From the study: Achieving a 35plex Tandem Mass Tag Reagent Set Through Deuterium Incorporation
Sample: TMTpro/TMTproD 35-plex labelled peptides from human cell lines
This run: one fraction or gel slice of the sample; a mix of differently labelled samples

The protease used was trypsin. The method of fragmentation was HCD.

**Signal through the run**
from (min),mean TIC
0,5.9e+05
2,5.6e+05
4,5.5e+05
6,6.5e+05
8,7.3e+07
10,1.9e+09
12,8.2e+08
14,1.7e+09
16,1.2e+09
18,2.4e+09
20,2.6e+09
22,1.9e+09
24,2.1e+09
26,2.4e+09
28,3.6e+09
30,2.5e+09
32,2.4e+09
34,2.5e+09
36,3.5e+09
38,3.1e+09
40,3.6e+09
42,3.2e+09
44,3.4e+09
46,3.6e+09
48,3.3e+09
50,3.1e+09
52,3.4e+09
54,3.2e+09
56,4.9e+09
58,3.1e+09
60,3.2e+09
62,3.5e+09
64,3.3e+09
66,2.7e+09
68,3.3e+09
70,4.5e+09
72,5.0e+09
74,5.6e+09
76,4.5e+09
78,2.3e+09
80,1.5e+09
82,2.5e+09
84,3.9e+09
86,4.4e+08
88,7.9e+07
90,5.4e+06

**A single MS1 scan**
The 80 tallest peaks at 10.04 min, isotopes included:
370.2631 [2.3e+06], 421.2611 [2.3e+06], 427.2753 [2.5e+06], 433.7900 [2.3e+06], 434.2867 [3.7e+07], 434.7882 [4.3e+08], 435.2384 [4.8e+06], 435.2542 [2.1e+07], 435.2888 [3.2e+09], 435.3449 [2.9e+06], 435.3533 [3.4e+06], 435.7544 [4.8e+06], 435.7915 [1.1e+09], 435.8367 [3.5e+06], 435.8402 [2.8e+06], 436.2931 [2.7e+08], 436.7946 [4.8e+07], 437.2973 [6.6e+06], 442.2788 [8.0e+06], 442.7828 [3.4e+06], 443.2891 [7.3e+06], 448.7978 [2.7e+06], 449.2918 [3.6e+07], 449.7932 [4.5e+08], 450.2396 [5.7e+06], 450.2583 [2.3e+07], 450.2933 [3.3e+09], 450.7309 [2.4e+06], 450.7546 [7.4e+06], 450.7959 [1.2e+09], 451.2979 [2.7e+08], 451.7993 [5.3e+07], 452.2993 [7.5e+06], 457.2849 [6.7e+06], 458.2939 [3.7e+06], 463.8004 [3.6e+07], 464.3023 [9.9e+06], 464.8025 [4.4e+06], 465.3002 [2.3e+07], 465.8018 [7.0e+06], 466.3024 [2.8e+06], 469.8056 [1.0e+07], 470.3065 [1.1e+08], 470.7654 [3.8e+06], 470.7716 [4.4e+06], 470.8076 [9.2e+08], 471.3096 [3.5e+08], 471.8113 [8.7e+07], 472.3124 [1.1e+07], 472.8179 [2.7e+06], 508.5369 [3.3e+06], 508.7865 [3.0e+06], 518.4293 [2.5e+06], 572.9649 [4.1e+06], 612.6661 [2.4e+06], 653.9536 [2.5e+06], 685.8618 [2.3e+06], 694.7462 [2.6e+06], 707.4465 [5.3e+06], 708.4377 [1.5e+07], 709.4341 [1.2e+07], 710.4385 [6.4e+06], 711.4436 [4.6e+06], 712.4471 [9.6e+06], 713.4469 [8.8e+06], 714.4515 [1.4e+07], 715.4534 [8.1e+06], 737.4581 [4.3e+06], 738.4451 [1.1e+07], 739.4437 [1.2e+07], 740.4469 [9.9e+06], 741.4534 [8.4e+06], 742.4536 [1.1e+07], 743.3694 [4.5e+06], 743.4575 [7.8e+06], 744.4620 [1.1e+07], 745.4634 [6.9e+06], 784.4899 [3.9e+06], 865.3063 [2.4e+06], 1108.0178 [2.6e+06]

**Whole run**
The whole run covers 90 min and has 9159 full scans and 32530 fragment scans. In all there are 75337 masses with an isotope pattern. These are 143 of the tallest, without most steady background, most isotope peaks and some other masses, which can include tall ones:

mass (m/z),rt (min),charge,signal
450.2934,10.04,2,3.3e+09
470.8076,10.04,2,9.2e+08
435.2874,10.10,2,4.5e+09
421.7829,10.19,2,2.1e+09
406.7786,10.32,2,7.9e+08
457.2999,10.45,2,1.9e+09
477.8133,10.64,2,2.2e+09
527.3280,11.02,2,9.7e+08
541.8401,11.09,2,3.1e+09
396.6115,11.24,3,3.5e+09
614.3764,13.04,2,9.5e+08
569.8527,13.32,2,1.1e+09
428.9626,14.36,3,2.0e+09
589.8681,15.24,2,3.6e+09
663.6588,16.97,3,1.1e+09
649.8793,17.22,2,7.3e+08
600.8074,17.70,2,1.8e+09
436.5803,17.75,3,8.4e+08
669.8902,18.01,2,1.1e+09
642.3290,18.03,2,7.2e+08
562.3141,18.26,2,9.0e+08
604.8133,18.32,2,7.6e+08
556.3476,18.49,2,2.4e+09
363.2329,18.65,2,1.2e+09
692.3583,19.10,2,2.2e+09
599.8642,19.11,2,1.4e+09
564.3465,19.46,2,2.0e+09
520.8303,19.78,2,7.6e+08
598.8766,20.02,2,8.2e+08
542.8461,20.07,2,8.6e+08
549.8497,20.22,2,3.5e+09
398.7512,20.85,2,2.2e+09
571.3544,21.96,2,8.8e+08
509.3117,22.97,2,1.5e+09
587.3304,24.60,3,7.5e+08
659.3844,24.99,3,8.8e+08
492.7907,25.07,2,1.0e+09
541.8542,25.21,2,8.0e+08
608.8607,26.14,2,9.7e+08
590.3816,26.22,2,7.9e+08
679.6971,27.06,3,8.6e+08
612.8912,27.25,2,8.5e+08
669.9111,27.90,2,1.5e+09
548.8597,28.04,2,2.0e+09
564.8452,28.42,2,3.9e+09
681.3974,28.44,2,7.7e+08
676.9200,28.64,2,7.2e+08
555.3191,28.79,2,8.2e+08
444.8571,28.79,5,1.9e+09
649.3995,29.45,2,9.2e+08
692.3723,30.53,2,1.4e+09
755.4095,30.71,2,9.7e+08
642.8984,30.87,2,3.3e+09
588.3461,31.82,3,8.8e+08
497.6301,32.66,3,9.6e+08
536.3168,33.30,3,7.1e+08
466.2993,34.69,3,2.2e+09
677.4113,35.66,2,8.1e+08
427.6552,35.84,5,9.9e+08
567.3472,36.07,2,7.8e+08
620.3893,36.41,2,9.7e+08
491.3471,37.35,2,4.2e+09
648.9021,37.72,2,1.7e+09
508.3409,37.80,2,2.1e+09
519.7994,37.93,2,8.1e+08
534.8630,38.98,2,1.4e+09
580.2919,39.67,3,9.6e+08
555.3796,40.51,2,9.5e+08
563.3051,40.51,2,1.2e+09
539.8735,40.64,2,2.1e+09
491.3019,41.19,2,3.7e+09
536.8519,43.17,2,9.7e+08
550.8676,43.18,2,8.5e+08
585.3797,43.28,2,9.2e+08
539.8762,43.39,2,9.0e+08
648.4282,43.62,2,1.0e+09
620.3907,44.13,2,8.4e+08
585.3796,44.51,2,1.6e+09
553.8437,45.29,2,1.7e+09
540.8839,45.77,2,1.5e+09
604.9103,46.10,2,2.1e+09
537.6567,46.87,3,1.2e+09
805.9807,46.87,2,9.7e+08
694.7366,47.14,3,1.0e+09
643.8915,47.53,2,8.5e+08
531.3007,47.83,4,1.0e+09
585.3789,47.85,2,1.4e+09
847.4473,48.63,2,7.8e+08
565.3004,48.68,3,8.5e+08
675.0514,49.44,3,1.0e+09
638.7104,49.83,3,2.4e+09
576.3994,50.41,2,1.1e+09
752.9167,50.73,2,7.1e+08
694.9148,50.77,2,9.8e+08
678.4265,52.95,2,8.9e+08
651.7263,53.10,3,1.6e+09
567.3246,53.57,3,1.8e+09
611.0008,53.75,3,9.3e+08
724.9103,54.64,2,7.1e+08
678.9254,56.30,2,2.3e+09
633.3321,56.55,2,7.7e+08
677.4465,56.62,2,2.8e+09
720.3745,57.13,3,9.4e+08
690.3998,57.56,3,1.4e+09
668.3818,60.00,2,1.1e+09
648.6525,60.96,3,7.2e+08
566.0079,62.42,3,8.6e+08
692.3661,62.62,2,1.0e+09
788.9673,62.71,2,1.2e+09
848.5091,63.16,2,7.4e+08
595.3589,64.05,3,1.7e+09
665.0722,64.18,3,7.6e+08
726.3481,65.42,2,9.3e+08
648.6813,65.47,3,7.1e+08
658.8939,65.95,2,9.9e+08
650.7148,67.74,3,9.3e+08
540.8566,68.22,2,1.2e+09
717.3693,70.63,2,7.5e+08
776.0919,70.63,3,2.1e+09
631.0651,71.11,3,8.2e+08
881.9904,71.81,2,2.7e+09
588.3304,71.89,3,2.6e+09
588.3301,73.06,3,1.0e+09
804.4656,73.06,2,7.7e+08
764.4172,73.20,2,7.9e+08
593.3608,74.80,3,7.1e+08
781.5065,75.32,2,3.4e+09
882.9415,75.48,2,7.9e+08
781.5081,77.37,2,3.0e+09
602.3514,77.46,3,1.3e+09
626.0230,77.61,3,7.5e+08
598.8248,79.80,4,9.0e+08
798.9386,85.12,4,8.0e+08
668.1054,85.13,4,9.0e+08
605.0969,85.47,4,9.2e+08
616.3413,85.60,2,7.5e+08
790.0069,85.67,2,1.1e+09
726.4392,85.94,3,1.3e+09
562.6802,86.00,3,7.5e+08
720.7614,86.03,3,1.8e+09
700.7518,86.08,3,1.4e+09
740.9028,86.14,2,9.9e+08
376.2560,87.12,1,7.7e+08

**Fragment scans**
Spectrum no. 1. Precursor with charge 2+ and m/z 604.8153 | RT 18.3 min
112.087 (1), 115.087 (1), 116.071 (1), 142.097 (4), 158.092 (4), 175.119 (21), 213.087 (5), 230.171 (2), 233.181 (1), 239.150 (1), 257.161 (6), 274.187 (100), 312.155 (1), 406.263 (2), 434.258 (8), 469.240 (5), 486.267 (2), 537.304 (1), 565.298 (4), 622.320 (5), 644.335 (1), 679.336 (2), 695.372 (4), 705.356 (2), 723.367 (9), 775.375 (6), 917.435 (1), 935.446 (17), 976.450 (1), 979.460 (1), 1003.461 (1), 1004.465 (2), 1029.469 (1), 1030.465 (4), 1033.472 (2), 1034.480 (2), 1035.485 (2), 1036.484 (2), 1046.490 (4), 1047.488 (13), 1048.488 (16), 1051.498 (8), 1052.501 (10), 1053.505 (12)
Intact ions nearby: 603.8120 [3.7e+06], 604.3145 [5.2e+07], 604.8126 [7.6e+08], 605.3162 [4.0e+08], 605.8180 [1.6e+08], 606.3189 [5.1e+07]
First choice: [TMTpro]-EMGTPDVR, almost certain
Peaks accounted for: y1 +R = 175.119; y2 +V = 274.187; y4 +PD = 486.267; y6 +GT = 644.335; y7 +M = 775.375; b1 +[TMTpro]-E = 434.258; b2 +M = 565.298; b3 +G = 622.320; b4 +T = 723.367; b6 +PD = 935.446; y1-NH3 = 158.092; y2-NH3 = 257.161; y4-NH3 = 469.240; b4-H2O = 705.356; b6-H2O = 917.435; a1 = 406.263; a2 = 537.304; a4 = 695.372; internal-PD = 213.087; internal-PDV = 312.155; imm. R-NH3 = 112.087

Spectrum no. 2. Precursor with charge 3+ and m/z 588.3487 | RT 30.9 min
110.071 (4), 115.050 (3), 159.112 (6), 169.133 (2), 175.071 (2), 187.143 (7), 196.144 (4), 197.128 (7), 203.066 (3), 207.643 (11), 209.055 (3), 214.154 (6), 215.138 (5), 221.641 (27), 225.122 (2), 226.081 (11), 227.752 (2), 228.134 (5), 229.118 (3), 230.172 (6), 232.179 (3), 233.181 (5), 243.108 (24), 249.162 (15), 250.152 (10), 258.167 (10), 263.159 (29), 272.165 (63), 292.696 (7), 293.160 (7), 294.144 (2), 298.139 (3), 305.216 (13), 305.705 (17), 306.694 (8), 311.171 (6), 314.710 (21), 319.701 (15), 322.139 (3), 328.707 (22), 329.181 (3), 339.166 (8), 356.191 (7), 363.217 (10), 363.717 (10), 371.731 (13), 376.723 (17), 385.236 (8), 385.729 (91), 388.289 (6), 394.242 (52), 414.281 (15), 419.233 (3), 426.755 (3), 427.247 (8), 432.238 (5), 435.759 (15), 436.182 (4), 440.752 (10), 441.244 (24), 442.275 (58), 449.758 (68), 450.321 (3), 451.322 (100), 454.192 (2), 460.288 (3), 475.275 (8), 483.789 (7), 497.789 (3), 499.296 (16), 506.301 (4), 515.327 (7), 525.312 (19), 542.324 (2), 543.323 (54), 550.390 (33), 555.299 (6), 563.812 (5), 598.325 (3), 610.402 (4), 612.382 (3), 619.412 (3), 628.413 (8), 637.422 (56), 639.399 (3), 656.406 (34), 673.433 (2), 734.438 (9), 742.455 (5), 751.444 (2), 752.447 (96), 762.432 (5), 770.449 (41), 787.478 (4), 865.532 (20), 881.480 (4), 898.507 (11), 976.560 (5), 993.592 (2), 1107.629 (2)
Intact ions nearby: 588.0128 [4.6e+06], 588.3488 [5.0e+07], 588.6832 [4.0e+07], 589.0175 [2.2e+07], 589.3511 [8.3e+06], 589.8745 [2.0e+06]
First choice: [TMTpro]-HTLNQIDSVK[TMTpro], almost certain
Peaks accounted for: y1 +K[TMTpro] = 451.322; y2 +V = 550.390; y3 +S = 637.422; y4 +D = 752.447; y4²⁺ = 376.723; y5 +I = 865.532; y6 +Q = 993.592; y7 +N = 1107.629; b1 +[TMTpro]-H = 442.275; b1²⁺ = 221.641; b2 +T = 543.323; b2²⁺ = 272.165; b3 +L = 656.406; b3²⁺ = 328.707; b4 +N = 770.449; b4²⁺ = 385.729; b5 +Q = 898.507; b5²⁺ = 449.758; b6²⁺ +I = 506.301; b7²⁺ +D = 563.812; y3-H2O = 619.412; y4-H2O = 734.438; y6-NH3 = 976.560; b2-H2O = 525.312; b2-H2O²⁺ = 263.159; b3-H2O²⁺ = 319.701; b5-NH3 = 881.480; b5-H2O²⁺ = 440.752; b5-NH3²⁺ = 441.244; b6-NH3²⁺ = 497.789; b7-NH3²⁺ = 555.299; b8-H2O²⁺ = 598.325; a1 = 414.281; a2 = 515.327; a3 = 628.413; a4 = 742.455; internal-DS-CO = 175.071; internal-TL-CO = 187.143; internal-TL-H2O = 197.128; internal-DS = 203.066; internal-TL = 215.138; internal-LN = 228.134; internal-ID = 229.118; internal-NQ = 243.108; internal-TLN-H2O = 311.171; internal-TLN = 329.181; internal-LNQ = 356.191; imm. H = 110.071; intact tag = 305.216

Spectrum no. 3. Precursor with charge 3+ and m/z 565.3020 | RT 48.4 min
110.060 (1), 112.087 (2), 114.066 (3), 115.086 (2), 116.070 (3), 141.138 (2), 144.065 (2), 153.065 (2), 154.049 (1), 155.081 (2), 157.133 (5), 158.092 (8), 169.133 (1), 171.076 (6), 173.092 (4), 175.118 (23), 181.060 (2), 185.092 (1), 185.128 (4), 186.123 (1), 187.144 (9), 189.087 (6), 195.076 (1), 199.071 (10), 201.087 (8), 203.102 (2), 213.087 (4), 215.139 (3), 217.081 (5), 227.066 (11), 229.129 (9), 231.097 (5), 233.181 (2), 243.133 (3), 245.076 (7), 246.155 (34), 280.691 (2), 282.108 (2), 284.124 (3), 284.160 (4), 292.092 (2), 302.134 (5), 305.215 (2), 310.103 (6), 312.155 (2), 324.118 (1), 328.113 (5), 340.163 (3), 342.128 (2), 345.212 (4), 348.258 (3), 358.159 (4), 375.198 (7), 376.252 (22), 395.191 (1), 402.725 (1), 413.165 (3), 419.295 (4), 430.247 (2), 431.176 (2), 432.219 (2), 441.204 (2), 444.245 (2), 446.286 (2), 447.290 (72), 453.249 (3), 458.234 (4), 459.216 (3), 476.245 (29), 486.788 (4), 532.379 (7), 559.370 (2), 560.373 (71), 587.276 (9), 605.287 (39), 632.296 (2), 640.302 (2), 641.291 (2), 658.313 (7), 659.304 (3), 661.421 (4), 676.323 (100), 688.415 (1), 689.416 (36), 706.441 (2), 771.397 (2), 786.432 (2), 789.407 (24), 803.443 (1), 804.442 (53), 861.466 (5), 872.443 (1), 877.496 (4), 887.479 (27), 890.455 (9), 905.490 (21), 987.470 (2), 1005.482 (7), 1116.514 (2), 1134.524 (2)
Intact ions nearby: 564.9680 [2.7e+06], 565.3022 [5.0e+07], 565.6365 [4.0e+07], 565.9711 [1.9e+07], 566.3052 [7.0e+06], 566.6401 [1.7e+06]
First choice: [TMTpro]-AALEDTLAETEAR, almost certain
Peaks accounted for: y1 +R = 175.118; y2 +A = 246.155; y3 +E = 375.198; y4 +T = 476.245; y5 +E = 605.287; y6 +A = 676.323; y7 +L = 789.407; y8 +T = 890.455; y9 +D = 1005.482; y10 +E = 1134.524; b1 +[TMTpro]-A = 376.252; b2 +A = 447.290; b3 +L = 560.373; b4 +E = 689.416; b5 +D = 804.442; b6 +T = 905.490; y1-NH3 = 158.092; y2-NH3 = 229.129; y4-H2O = 458.234; y4-NH3 = 459.216; y5-H2O = 587.276; y6-H2O = 658.313; y6-NH3 = 659.304; y7-H2O = 771.397; y8-H2O = 872.443; y9-H2O = 987.470; y10-H2O = 1116.514; b5-H2O = 786.432; b6-H2O = 887.479; a1 = 348.258; a2 = 419.295; a3 = 532.379; a4 = 661.421; a6 = 877.496; internal-AL-CO = 157.133; internal-AE-CO = 173.092; internal-AL = 185.128; internal-TL-CO = 187.144; internal-DT-CO = 189.087; internal-DT-H2O = 199.071; internal-AE = 201.087; internal-ET-CO = 203.102; internal-ET-H2O = 213.087; internal-TL = 215.139; internal-DT = 217.081; internal-ED-H2O = 227.066; internal-ET = 231.097; internal-LE = 243.133; internal-ED = 245.076; internal-AET-H2O = 284.124; internal-AET = 302.134; internal-LED = 358.159; internal-AETE = 431.176; imm. R-NH3 = 112.087; intact tag = 305.215

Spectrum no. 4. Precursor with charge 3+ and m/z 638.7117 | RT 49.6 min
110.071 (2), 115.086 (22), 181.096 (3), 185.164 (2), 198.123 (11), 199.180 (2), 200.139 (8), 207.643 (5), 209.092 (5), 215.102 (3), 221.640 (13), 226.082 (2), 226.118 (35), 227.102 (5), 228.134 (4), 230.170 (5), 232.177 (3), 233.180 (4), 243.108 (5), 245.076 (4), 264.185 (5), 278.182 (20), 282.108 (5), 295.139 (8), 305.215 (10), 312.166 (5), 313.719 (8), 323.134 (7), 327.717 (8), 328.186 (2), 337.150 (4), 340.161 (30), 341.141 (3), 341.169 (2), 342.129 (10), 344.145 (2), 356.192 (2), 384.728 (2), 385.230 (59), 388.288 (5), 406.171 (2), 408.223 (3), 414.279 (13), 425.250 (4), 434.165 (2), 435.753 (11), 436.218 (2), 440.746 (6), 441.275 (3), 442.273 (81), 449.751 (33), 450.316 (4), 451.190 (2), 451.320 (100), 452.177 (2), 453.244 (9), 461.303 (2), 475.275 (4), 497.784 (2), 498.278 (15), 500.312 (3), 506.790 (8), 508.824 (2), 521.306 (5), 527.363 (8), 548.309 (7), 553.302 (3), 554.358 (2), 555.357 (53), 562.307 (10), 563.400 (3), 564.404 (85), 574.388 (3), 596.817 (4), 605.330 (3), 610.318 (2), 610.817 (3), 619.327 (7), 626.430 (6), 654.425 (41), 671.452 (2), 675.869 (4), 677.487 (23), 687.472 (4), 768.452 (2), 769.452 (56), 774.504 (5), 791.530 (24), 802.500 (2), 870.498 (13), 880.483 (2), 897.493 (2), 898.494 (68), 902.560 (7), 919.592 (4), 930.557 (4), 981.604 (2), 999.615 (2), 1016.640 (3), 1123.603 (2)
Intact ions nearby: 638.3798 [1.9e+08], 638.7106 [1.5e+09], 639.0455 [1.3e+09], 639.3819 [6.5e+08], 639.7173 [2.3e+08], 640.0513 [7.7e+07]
First choice: [TMTpro]-HLVDEPQNLIK[TMTpro], almost certain
Peaks accounted for: y1 +K[TMTpro] = 451.320; y2 +I = 564.404; y3 +L = 677.487; y4 +N = 791.530; y5 +Q = 919.592; y6 +P = 1016.640; y6²⁺ = 508.824; b1 +[TMTpro]-H = 442.273; b1²⁺ = 221.640; b2 +L = 555.357; b2²⁺ = 278.182; b3 +V = 654.425; b3²⁺ = 327.717; b4 +D = 769.452; b4²⁺ = 385.230; b5 +E = 898.494; b5²⁺ = 449.751; b6²⁺ +P = 498.278; b7 +Q = 1123.603; b7²⁺ = 562.307; b8²⁺ +N = 619.327; b9²⁺ +L = 675.869; y4-NH3 = 774.504; y5-NH3 = 902.560; y6-NH3 = 999.615; y6-NH3²⁺ = 500.312; b5-H2O = 880.483; b5-H2O²⁺ = 440.746; b7-H2O²⁺ = 553.302; b8-H2O²⁺ = 610.318; b8-NH3²⁺ = 610.817; a1 = 414.279; a2 = 527.363; a3 = 626.430; a5 = 870.498; internal-PQ-CO = 198.123; internal-NL-CO = 200.139; internal-EP-H2O = 209.092; internal-VD = 215.102; internal-PQ = 226.118; internal-EP = 227.102; internal-NL = 228.134; internal-QN = 243.108; internal-DE = 245.076; internal-LVD = 328.186; internal-PQN = 340.161; internal-DEP = 342.129; internal-VDE = 344.145; internal-QNL = 356.192; internal-PQNL = 453.244; imm. H = 110.071; intact tag = 305.215

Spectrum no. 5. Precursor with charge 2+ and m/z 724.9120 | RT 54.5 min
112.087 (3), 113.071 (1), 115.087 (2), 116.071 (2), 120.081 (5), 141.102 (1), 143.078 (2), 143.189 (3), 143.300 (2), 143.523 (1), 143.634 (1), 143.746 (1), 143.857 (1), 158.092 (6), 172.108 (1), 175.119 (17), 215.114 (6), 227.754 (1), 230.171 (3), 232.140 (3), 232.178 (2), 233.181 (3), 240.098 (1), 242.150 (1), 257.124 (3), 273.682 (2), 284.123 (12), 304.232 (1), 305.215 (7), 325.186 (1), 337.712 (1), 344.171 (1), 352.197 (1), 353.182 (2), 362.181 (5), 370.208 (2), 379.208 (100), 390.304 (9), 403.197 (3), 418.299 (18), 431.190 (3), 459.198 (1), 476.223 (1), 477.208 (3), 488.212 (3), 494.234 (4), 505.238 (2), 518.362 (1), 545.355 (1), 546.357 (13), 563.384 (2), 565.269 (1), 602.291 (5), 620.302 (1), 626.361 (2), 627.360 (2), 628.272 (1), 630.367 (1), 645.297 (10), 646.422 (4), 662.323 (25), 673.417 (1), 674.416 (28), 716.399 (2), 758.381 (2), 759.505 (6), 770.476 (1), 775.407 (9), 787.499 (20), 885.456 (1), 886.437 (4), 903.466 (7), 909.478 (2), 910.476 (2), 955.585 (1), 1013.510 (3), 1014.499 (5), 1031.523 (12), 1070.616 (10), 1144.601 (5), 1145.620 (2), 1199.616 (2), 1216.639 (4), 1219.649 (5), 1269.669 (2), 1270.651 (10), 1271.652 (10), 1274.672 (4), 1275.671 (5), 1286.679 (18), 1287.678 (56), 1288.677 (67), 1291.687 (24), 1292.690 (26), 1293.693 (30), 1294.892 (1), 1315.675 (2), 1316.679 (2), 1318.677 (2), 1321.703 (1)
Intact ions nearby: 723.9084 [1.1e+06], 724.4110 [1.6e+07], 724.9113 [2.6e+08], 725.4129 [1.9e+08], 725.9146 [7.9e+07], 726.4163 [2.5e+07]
First choice: [TMTpro]-LQQLPADFGR, almost certain
Peaks accounted for: y1 +R = 175.119; y2 +G = 232.140; y3 +F = 379.208; y4 +D = 494.234; y5 +A = 565.269; y6 +P = 662.323; y7 +L = 775.407; y8 +Q = 903.466; y9 +Q = 1031.523; b1 +[TMTpro]-L = 418.299; b2 +Q = 546.357; b3 +Q = 674.416; b4 +L = 787.499; b6 +PA = 955.585; b7 +D = 1070.616; y1-NH3 = 158.092; y2-NH3 = 215.114; y3-NH3 = 362.181; y4-H2O = 476.223; y4-NH3 = 477.208; y6-NH3 = 645.297; y7-NH3 = 758.381; y8-H2O = 885.456; y8-NH3 = 886.437; y9-H2O = 1013.510; y9-NH3 = 1014.499; b4-NH3 = 770.476; a1 = 390.304; a2 = 518.362; a3 = 646.422; a4 = 759.505; prec-NH3²⁺ = 716.399; internal-QL = 242.150; internal-QQ = 257.124; internal-PAD = 284.123; internal-QQL = 370.208; internal-PADF = 431.190; internal-PADFG = 488.212; imm. R-NH3 = 112.087; imm. F = 120.081; intact tag = 305.215

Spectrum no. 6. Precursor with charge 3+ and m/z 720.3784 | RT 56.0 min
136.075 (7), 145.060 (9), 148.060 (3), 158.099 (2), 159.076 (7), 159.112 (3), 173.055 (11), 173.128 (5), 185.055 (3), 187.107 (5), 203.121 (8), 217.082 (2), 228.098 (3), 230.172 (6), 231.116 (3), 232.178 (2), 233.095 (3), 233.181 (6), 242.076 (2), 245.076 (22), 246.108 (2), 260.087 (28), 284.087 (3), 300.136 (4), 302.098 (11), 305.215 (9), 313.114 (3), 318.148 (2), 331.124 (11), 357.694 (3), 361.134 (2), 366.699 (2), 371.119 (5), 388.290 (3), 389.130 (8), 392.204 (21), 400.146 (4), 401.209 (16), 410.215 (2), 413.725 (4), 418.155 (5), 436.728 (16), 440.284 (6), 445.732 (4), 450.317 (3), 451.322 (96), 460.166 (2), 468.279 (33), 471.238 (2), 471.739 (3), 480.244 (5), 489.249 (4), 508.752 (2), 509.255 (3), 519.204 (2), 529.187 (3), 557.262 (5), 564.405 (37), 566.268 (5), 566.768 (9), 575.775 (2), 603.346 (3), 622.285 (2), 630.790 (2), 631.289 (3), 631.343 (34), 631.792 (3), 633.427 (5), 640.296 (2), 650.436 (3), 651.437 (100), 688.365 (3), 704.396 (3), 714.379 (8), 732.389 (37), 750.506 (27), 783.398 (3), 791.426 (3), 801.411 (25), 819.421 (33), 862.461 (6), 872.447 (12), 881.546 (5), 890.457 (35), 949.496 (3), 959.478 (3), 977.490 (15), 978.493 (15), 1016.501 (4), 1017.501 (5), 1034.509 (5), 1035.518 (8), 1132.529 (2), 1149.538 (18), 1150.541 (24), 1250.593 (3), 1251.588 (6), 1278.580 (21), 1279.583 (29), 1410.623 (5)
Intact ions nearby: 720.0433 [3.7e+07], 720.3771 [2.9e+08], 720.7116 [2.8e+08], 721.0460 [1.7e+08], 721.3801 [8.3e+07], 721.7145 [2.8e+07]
First choice: [TMTpro]-YYTSASGDEMVSLK[TMTpro], almost certain
Peaks accounted for: y1 +K[TMTpro] = 451.322; y2 +L = 564.405; y3 +S = 651.437; y4 +V = 750.506; y5 +M = 881.546; y11²⁺ = 714.379; b1 +[TMTpro]-Y = 468.279; b2 +Y = 631.343; b3 +T = 732.389; b4 +S = 819.421; b5 +A = 890.457; b6 +S = 977.490; b7 +G = 1034.509; b8 +D = 1149.538; b9 +E = 1278.580; y3-H2O = 633.427; b4-H2O = 801.411; b5-H2O = 872.447; b6-H2O = 959.478; b7-H2O = 1016.501; a1 = 440.284; a2 = 603.346; a3 = 704.396; a4 = 791.426; a5 = 862.461; a6 = 949.496; a9 = 1250.593; internal-SG = 145.060; internal-SA = 159.076; internal-VS-CO = 159.112; internal-GD = 173.055; internal-VS = 187.107; internal-MV-CO = 203.121; internal-DE-CO = 217.082; internal-SAS-H2O = 228.098; internal-MV = 231.116; internal-SGD-H2O = 242.076; internal-DE = 245.076; internal-SAS = 246.108; internal-SGD = 260.087; internal-GDE-H2O = 284.087; internal-MVS-H2O = 300.136; internal-GDE = 302.098; internal-MVS = 318.148; internal-ASGD = 331.124; internal-SGDE = 389.130; imm. Y = 136.075; intact tag = 305.215; b6 iso1 = 978.493; b7-H2O iso1 = 1017.501; b8 iso1 = 1150.541; b9 iso1 = 1279.583

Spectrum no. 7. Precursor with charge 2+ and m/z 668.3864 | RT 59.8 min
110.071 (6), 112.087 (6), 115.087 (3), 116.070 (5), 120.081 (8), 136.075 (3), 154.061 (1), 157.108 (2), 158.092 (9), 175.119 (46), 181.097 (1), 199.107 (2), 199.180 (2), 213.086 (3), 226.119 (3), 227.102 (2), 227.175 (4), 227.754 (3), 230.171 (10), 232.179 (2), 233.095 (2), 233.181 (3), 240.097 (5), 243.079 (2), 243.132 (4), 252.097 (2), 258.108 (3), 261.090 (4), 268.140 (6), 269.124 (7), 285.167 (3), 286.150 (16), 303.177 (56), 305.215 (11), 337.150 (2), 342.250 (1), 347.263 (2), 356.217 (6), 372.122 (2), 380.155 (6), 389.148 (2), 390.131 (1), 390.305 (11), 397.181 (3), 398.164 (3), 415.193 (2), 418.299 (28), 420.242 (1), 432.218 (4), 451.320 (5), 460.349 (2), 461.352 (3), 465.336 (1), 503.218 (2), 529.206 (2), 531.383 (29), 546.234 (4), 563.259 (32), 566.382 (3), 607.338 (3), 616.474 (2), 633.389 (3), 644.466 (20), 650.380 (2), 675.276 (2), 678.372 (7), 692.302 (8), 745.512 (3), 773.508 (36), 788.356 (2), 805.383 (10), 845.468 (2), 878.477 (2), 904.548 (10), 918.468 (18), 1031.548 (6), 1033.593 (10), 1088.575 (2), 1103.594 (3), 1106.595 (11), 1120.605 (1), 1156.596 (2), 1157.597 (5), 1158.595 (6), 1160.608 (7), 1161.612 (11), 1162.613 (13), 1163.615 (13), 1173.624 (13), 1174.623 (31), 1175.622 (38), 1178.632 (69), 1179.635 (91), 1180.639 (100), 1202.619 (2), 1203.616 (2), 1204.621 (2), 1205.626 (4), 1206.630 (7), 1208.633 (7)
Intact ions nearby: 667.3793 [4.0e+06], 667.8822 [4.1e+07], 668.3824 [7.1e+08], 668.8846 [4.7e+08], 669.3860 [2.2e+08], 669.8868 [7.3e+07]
First choice: [TMTpro]-LLIEMEQR, almost certain
Peaks accounted for: y1 +R = 175.119; y2 +Q = 303.177; y3 +E = 432.218; y4 +M = 563.259; y5 +E = 692.302; y6 +I = 805.383; y7 +L = 918.468; b1 +[TMTpro]-L = 418.299; b2 +L = 531.383; b3 +I = 644.466; b4 +E = 773.508; b5 +M = 904.548; b6 +E = 1033.593; y1-H2O = 157.108; y1-NH3 = 158.092; y2-H2O = 285.167; y2-NH3 = 286.150; y3-NH3 = 415.193; y4-NH3 = 546.234; y5-NH3 = 675.276; y6-NH3 = 788.356; a1 = 390.305; a3 = 616.474; a4 = 745.512; internal-LIE = 356.217; internal-EME-H2O = 372.122; internal-MEQ = 389.148; internal-EME = 390.131; internal-IEME = 503.218; imm. R-NH3 = 112.087; intact tag = 305.215

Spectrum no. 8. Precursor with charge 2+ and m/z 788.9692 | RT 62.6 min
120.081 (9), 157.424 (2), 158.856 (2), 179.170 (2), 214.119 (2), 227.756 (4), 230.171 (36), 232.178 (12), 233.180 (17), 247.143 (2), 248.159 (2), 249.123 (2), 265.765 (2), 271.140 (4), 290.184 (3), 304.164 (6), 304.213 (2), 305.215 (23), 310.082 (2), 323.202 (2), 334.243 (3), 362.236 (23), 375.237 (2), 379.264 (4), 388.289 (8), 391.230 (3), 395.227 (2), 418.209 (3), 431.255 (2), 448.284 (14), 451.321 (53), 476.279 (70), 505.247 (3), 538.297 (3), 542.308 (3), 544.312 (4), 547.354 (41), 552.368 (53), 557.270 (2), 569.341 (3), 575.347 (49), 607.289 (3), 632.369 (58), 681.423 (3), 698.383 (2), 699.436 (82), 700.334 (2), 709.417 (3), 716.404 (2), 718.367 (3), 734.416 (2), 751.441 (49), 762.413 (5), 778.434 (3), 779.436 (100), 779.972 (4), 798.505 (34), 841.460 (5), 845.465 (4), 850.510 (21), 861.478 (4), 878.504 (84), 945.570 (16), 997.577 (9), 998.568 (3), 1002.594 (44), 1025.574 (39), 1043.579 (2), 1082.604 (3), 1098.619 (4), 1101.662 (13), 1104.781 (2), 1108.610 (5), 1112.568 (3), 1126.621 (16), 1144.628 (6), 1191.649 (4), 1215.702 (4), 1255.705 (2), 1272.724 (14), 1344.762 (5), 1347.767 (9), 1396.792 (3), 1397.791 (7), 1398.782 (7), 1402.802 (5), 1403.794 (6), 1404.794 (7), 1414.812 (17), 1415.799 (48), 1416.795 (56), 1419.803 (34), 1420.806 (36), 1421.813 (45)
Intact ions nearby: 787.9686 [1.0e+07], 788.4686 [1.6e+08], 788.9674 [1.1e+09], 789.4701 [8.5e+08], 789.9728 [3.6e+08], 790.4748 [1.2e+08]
First choice: [TMTpro]-GNVGFVFTK[TMTpro], almost certain
Peaks accounted for: y1 +K[TMTpro] = 451.321; y2 +T = 552.368; y3 +F = 699.436; y4 +V = 798.505; y5 +F = 945.570; y6 +G = 1002.594; y7 +V = 1101.662; y8 +N = 1215.702; b1 +[TMTpro]-G = 362.236; b2 +N = 476.279; b3 +V = 575.347; b4 +G = 632.369; b5 +F = 779.436; b6 +V = 878.504; b7 +F = 1025.574; b8 +T = 1126.621; y3-H2O = 681.423; b5-NH3 = 762.413; b6-NH3 = 861.478; b8-H2O = 1108.610; a1 = 334.243; a2 = 448.284; a3 = 547.354; a5 = 751.441; a6 = 850.510; a7 = 997.577; a8 = 1098.619; prec-H2O²⁺ = 779.972; internal-NV = 214.119; internal-FV = 247.143; internal-FT = 249.123; internal-NVG = 271.140; internal-VGF = 304.164; internal-NVGF = 418.209; imm. F = 120.081; intact tag = 305.215

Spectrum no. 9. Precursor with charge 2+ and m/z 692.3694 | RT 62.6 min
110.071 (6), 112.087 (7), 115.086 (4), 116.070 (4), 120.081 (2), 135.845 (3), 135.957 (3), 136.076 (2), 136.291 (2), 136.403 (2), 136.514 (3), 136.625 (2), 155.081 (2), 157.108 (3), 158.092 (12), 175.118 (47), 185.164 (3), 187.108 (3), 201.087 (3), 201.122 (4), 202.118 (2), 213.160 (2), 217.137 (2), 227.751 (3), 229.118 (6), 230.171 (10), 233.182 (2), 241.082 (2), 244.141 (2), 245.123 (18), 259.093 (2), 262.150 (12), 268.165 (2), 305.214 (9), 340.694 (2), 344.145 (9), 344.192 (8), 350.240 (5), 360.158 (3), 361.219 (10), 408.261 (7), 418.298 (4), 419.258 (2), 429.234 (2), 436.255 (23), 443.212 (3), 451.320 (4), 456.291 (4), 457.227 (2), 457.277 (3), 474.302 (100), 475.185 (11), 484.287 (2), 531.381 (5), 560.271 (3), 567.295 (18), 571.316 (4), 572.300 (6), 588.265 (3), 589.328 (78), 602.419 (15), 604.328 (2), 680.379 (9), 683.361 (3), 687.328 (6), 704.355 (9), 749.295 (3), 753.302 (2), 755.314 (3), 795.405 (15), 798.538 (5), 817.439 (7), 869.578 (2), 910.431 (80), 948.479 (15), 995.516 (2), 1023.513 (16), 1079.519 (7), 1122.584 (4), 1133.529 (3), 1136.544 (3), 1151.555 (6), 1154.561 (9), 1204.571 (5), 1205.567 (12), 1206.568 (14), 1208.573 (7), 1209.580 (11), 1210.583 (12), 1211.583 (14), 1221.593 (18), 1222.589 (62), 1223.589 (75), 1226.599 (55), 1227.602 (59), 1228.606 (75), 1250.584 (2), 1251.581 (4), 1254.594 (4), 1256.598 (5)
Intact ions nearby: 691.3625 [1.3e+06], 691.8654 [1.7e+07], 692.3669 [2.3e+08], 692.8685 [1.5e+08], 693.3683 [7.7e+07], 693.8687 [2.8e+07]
First choice: [TMTpro]-MMLDDIVSR, almost certain
Peaks accounted for: y1 +R = 175.118; y2 +S = 262.150; y3 +V = 361.219; y4 +I = 474.302; y5 +D = 589.328; y6 +D = 704.355; y7 +L = 817.439; y8 +M = 948.479; b1 +[TMTpro]-M = 436.255; b2 +M = 567.295; b3 +L = 680.379; b4 +D = 795.405; b5 +D = 910.431; b6 +I = 1023.513; b7 +V = 1122.584; y1-H2O = 157.108; y1-NH3 = 158.092; y2-H2O = 244.141; y2-NH3 = 245.123; y3-NH3 = 344.192; y4-H2O = 456.291; y4-NH3 = 457.277; y5-H2O = 571.316; y5-NH3 = 572.300; y6-NH3 = 687.328; a1 = 408.261; a6 = 995.516; prec-H2O²⁺ = 683.361; internal-IV-CO = 185.164; internal-VS = 187.108; internal-LD-CO = 201.122; internal-IV = 213.160; internal-LD = 229.118; internal-LDD = 344.145; internal-MLD = 360.158; internal-DDIV = 443.212; internal-LDDI = 457.227; internal-MLDD = 475.185; imm. R-NH3 = 112.087; intact tag = 305.214

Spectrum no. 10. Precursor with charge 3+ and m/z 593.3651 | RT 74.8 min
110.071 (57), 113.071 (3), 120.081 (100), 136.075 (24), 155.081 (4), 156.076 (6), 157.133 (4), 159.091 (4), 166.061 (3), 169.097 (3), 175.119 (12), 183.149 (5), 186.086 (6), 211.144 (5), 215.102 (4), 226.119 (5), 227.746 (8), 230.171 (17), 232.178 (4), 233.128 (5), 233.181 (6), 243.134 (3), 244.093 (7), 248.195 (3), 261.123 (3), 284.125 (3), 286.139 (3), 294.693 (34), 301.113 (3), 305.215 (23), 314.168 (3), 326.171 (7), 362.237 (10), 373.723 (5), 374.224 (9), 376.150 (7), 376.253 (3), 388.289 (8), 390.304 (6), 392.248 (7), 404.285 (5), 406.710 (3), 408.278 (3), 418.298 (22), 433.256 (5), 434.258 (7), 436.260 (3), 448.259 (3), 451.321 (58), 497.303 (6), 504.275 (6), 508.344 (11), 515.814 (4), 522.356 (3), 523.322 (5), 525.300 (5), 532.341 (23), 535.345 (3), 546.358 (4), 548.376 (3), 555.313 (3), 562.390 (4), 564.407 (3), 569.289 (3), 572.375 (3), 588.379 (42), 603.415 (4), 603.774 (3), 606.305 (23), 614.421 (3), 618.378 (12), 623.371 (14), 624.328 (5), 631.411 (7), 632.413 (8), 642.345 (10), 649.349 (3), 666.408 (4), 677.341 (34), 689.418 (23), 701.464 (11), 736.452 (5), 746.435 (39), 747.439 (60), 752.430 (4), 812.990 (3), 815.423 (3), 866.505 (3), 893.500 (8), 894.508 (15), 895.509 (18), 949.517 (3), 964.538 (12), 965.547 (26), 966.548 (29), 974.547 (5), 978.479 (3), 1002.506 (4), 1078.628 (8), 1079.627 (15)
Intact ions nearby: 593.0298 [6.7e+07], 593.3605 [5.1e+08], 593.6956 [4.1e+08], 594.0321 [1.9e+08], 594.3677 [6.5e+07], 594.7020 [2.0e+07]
First choice: [TMTpro]-LNVDFALIHK[TMTpro], almost certain
Peaks accounted for: y1 +K[TMTpro] = 451.321; y2 +H = 588.379; y2²⁺ = 294.693; y3 +I = 701.464; b1 +[TMTpro]-L = 418.298; b2 +N = 532.341; b3 +V = 631.411; b4 +D = 746.435; b5 +F = 893.500; b6 +A = 964.538; a1 = 390.304; a3 = 603.415; imm. H = 110.071; imm. F = 120.081; intact tag = 305.215

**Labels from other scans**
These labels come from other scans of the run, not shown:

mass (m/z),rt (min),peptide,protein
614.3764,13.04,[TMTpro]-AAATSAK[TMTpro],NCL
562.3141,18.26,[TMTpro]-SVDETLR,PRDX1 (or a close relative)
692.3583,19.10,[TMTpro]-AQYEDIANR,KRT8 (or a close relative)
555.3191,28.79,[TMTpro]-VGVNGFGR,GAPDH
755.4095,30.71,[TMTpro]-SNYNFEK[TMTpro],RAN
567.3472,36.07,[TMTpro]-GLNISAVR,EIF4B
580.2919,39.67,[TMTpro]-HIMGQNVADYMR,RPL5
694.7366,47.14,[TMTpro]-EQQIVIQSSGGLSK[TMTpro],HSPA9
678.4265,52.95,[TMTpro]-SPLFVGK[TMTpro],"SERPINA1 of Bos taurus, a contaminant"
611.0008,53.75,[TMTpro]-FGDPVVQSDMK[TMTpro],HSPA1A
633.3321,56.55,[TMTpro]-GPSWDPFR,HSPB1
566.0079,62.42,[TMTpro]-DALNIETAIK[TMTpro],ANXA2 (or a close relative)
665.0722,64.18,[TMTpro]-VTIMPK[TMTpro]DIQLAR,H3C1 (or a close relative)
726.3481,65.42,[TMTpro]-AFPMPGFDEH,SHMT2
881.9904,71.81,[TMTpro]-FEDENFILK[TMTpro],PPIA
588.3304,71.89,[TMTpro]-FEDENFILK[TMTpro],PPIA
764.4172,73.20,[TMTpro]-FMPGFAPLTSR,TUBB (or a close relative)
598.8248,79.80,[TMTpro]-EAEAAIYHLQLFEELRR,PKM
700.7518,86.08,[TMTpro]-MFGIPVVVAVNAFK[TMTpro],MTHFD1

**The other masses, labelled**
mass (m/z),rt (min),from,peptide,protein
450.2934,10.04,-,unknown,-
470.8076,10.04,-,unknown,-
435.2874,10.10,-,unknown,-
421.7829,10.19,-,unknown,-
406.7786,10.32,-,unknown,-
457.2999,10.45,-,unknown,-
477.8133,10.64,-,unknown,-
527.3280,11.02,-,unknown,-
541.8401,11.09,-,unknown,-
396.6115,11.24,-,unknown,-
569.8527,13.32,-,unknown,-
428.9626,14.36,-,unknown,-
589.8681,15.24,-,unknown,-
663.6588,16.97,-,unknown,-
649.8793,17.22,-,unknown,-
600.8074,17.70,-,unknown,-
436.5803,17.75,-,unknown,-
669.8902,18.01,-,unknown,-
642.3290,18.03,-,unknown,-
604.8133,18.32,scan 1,[TMTpro]-EMGTPDVR,RPL31
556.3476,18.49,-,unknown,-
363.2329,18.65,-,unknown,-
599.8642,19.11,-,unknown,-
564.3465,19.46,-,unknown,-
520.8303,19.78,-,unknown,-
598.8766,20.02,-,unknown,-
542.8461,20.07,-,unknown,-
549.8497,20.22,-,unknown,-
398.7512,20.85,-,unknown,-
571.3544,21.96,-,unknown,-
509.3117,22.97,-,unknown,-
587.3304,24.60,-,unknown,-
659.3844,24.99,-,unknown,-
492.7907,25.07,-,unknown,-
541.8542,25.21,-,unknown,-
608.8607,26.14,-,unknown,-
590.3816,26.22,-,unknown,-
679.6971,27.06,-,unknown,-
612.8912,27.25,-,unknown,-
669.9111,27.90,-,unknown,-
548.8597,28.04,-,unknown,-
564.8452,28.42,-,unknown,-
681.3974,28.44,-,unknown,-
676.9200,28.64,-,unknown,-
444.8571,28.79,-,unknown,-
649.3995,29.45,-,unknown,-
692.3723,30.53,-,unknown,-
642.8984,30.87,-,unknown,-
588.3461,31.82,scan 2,[TMTpro]-HTLNQIDSVK[TMTpro],"AHSG of Bos taurus, a contaminant"
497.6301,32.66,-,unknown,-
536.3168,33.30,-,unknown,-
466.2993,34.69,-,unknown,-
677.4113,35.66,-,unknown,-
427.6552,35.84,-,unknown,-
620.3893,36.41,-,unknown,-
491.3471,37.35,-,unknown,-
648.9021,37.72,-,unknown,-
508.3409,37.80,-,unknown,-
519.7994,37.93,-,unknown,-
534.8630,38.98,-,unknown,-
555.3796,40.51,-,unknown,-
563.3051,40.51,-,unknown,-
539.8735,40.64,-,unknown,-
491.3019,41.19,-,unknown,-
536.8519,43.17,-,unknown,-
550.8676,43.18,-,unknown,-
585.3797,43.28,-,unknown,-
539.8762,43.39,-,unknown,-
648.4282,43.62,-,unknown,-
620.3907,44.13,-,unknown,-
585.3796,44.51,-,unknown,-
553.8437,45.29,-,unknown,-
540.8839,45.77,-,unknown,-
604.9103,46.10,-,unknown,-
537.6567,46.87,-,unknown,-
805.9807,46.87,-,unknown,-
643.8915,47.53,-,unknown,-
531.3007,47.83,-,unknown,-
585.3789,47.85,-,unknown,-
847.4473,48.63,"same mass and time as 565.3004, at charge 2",[TMTpro]-AALEDTLAETEAR,KRT19 (or a close relative)
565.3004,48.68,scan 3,[TMTpro]-AALEDTLAETEAR,KRT19 (or a close relative)
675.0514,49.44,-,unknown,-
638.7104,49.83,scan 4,[TMTpro]-HLVDEPQNLIK[TMTpro],"ALB of Bos taurus, a contaminant"
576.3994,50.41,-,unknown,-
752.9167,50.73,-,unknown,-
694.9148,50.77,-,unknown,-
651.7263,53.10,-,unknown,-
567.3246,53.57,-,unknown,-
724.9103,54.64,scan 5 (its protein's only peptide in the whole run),[TMTpro]-LQQLPADFGR,LRRC59 (rests on one peptide)
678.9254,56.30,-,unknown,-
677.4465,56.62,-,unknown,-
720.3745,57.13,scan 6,[TMTpro]-YYTSASGDEMVSLK[TMTpro],HSP90AA1
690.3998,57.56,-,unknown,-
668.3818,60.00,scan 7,[TMTpro]-LLIEMEQR,CKB
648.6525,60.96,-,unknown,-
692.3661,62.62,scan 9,[TMTpro]-MMLDDIVSR,KHSRP
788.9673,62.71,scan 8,[TMTpro]-GNVGFVFTK[TMTpro],RPLP0 (or a close relative)
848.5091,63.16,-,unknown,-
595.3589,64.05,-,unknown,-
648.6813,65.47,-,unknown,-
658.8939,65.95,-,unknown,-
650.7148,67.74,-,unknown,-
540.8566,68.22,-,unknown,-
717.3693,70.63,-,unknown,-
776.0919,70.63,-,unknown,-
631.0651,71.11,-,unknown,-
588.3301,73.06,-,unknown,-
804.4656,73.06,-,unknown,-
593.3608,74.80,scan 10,[TMTpro]-LNVDFALIHK[TMTpro],PRPS1 (or a close relative)
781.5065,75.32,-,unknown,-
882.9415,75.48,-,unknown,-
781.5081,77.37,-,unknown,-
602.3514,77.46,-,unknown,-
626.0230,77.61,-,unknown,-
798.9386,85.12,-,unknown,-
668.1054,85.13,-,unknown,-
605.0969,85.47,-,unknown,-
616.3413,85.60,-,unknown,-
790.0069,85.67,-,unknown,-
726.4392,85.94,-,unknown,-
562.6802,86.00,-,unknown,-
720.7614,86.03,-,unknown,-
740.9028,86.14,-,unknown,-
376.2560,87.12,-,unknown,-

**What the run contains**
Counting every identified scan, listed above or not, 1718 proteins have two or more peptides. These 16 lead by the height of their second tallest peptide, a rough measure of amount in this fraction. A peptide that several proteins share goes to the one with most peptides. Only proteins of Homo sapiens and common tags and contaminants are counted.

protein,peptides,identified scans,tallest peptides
"Peroxiredoxin-1 (PRDX1, Q06830)",11,23,9.0e+08 7.4e+08 4.2e+08
"Heat shock protein HSP 90-alpha (HSP90AA1, P07900)",12,54,9.4e+08 6.0e+08 1.7e+08
"Pyruvate kinase PKM (PKM, P14618)",13,25,9.0e+08 5.9e+08 2.9e+08
"Histone H3.1 (H3C1, P68431) (or a close relative)",4,10,7.6e+08 4.9e+08 1.1e+07
"Alpha-actinin-4 (ACTN4, O43707)",14,22,6.5e+08 4.4e+08 4.1e+07
"T-complex protein 1 subunit beta (CCT2, P78371)",7,14,5.6e+08 4.1e+08 2.9e+07
"Phosphoglycerate kinase 1 (PGK1, P00558)",6,14,4.5e+08 4.1e+08 6.3e+07
"Creatine kinase B-type (CKB, P12277)",4,11,1.1e+09 4.0e+08 2.0e+08
"Heterogeneous nuclear ribonucleoprotein M (HNRNPM, P52272)",13,23,6.2e+08 3.7e+08 2.5e+08
"Heat shock cognate 71 kDa protein (HSPA8, P11142)",14,33,5.0e+08 3.6e+08 1.9e+08
"Tubulin beta chain (TUBB, P07437)",14,22,7.9e+08 3.5e+08 2.5e+08
"Alpha-1-antiproteinase (SERPINA1, P34955, Bos taurus), a common contaminant",7,11,8.9e+08 3.5e+08 6.6e+07
"Annexin A5 (ANXA5, P08758)",7,12,6.1e+08 3.4e+08 2.7e+08
"Eukaryotic initiation factor 4A-I (EIF4A1, P60842)",10,17,4.0e+08 3.3e+08 9.4e+07
"Myosin regulatory light chain 12A (MYL12A, P19105) (or a close relative)",3,4,3.6e+08 3.3e+08 8.0e+06
"Annexin A2 (ANXA2, P07355)",10,20,8.6e+08 3.2e+08 1.6e+07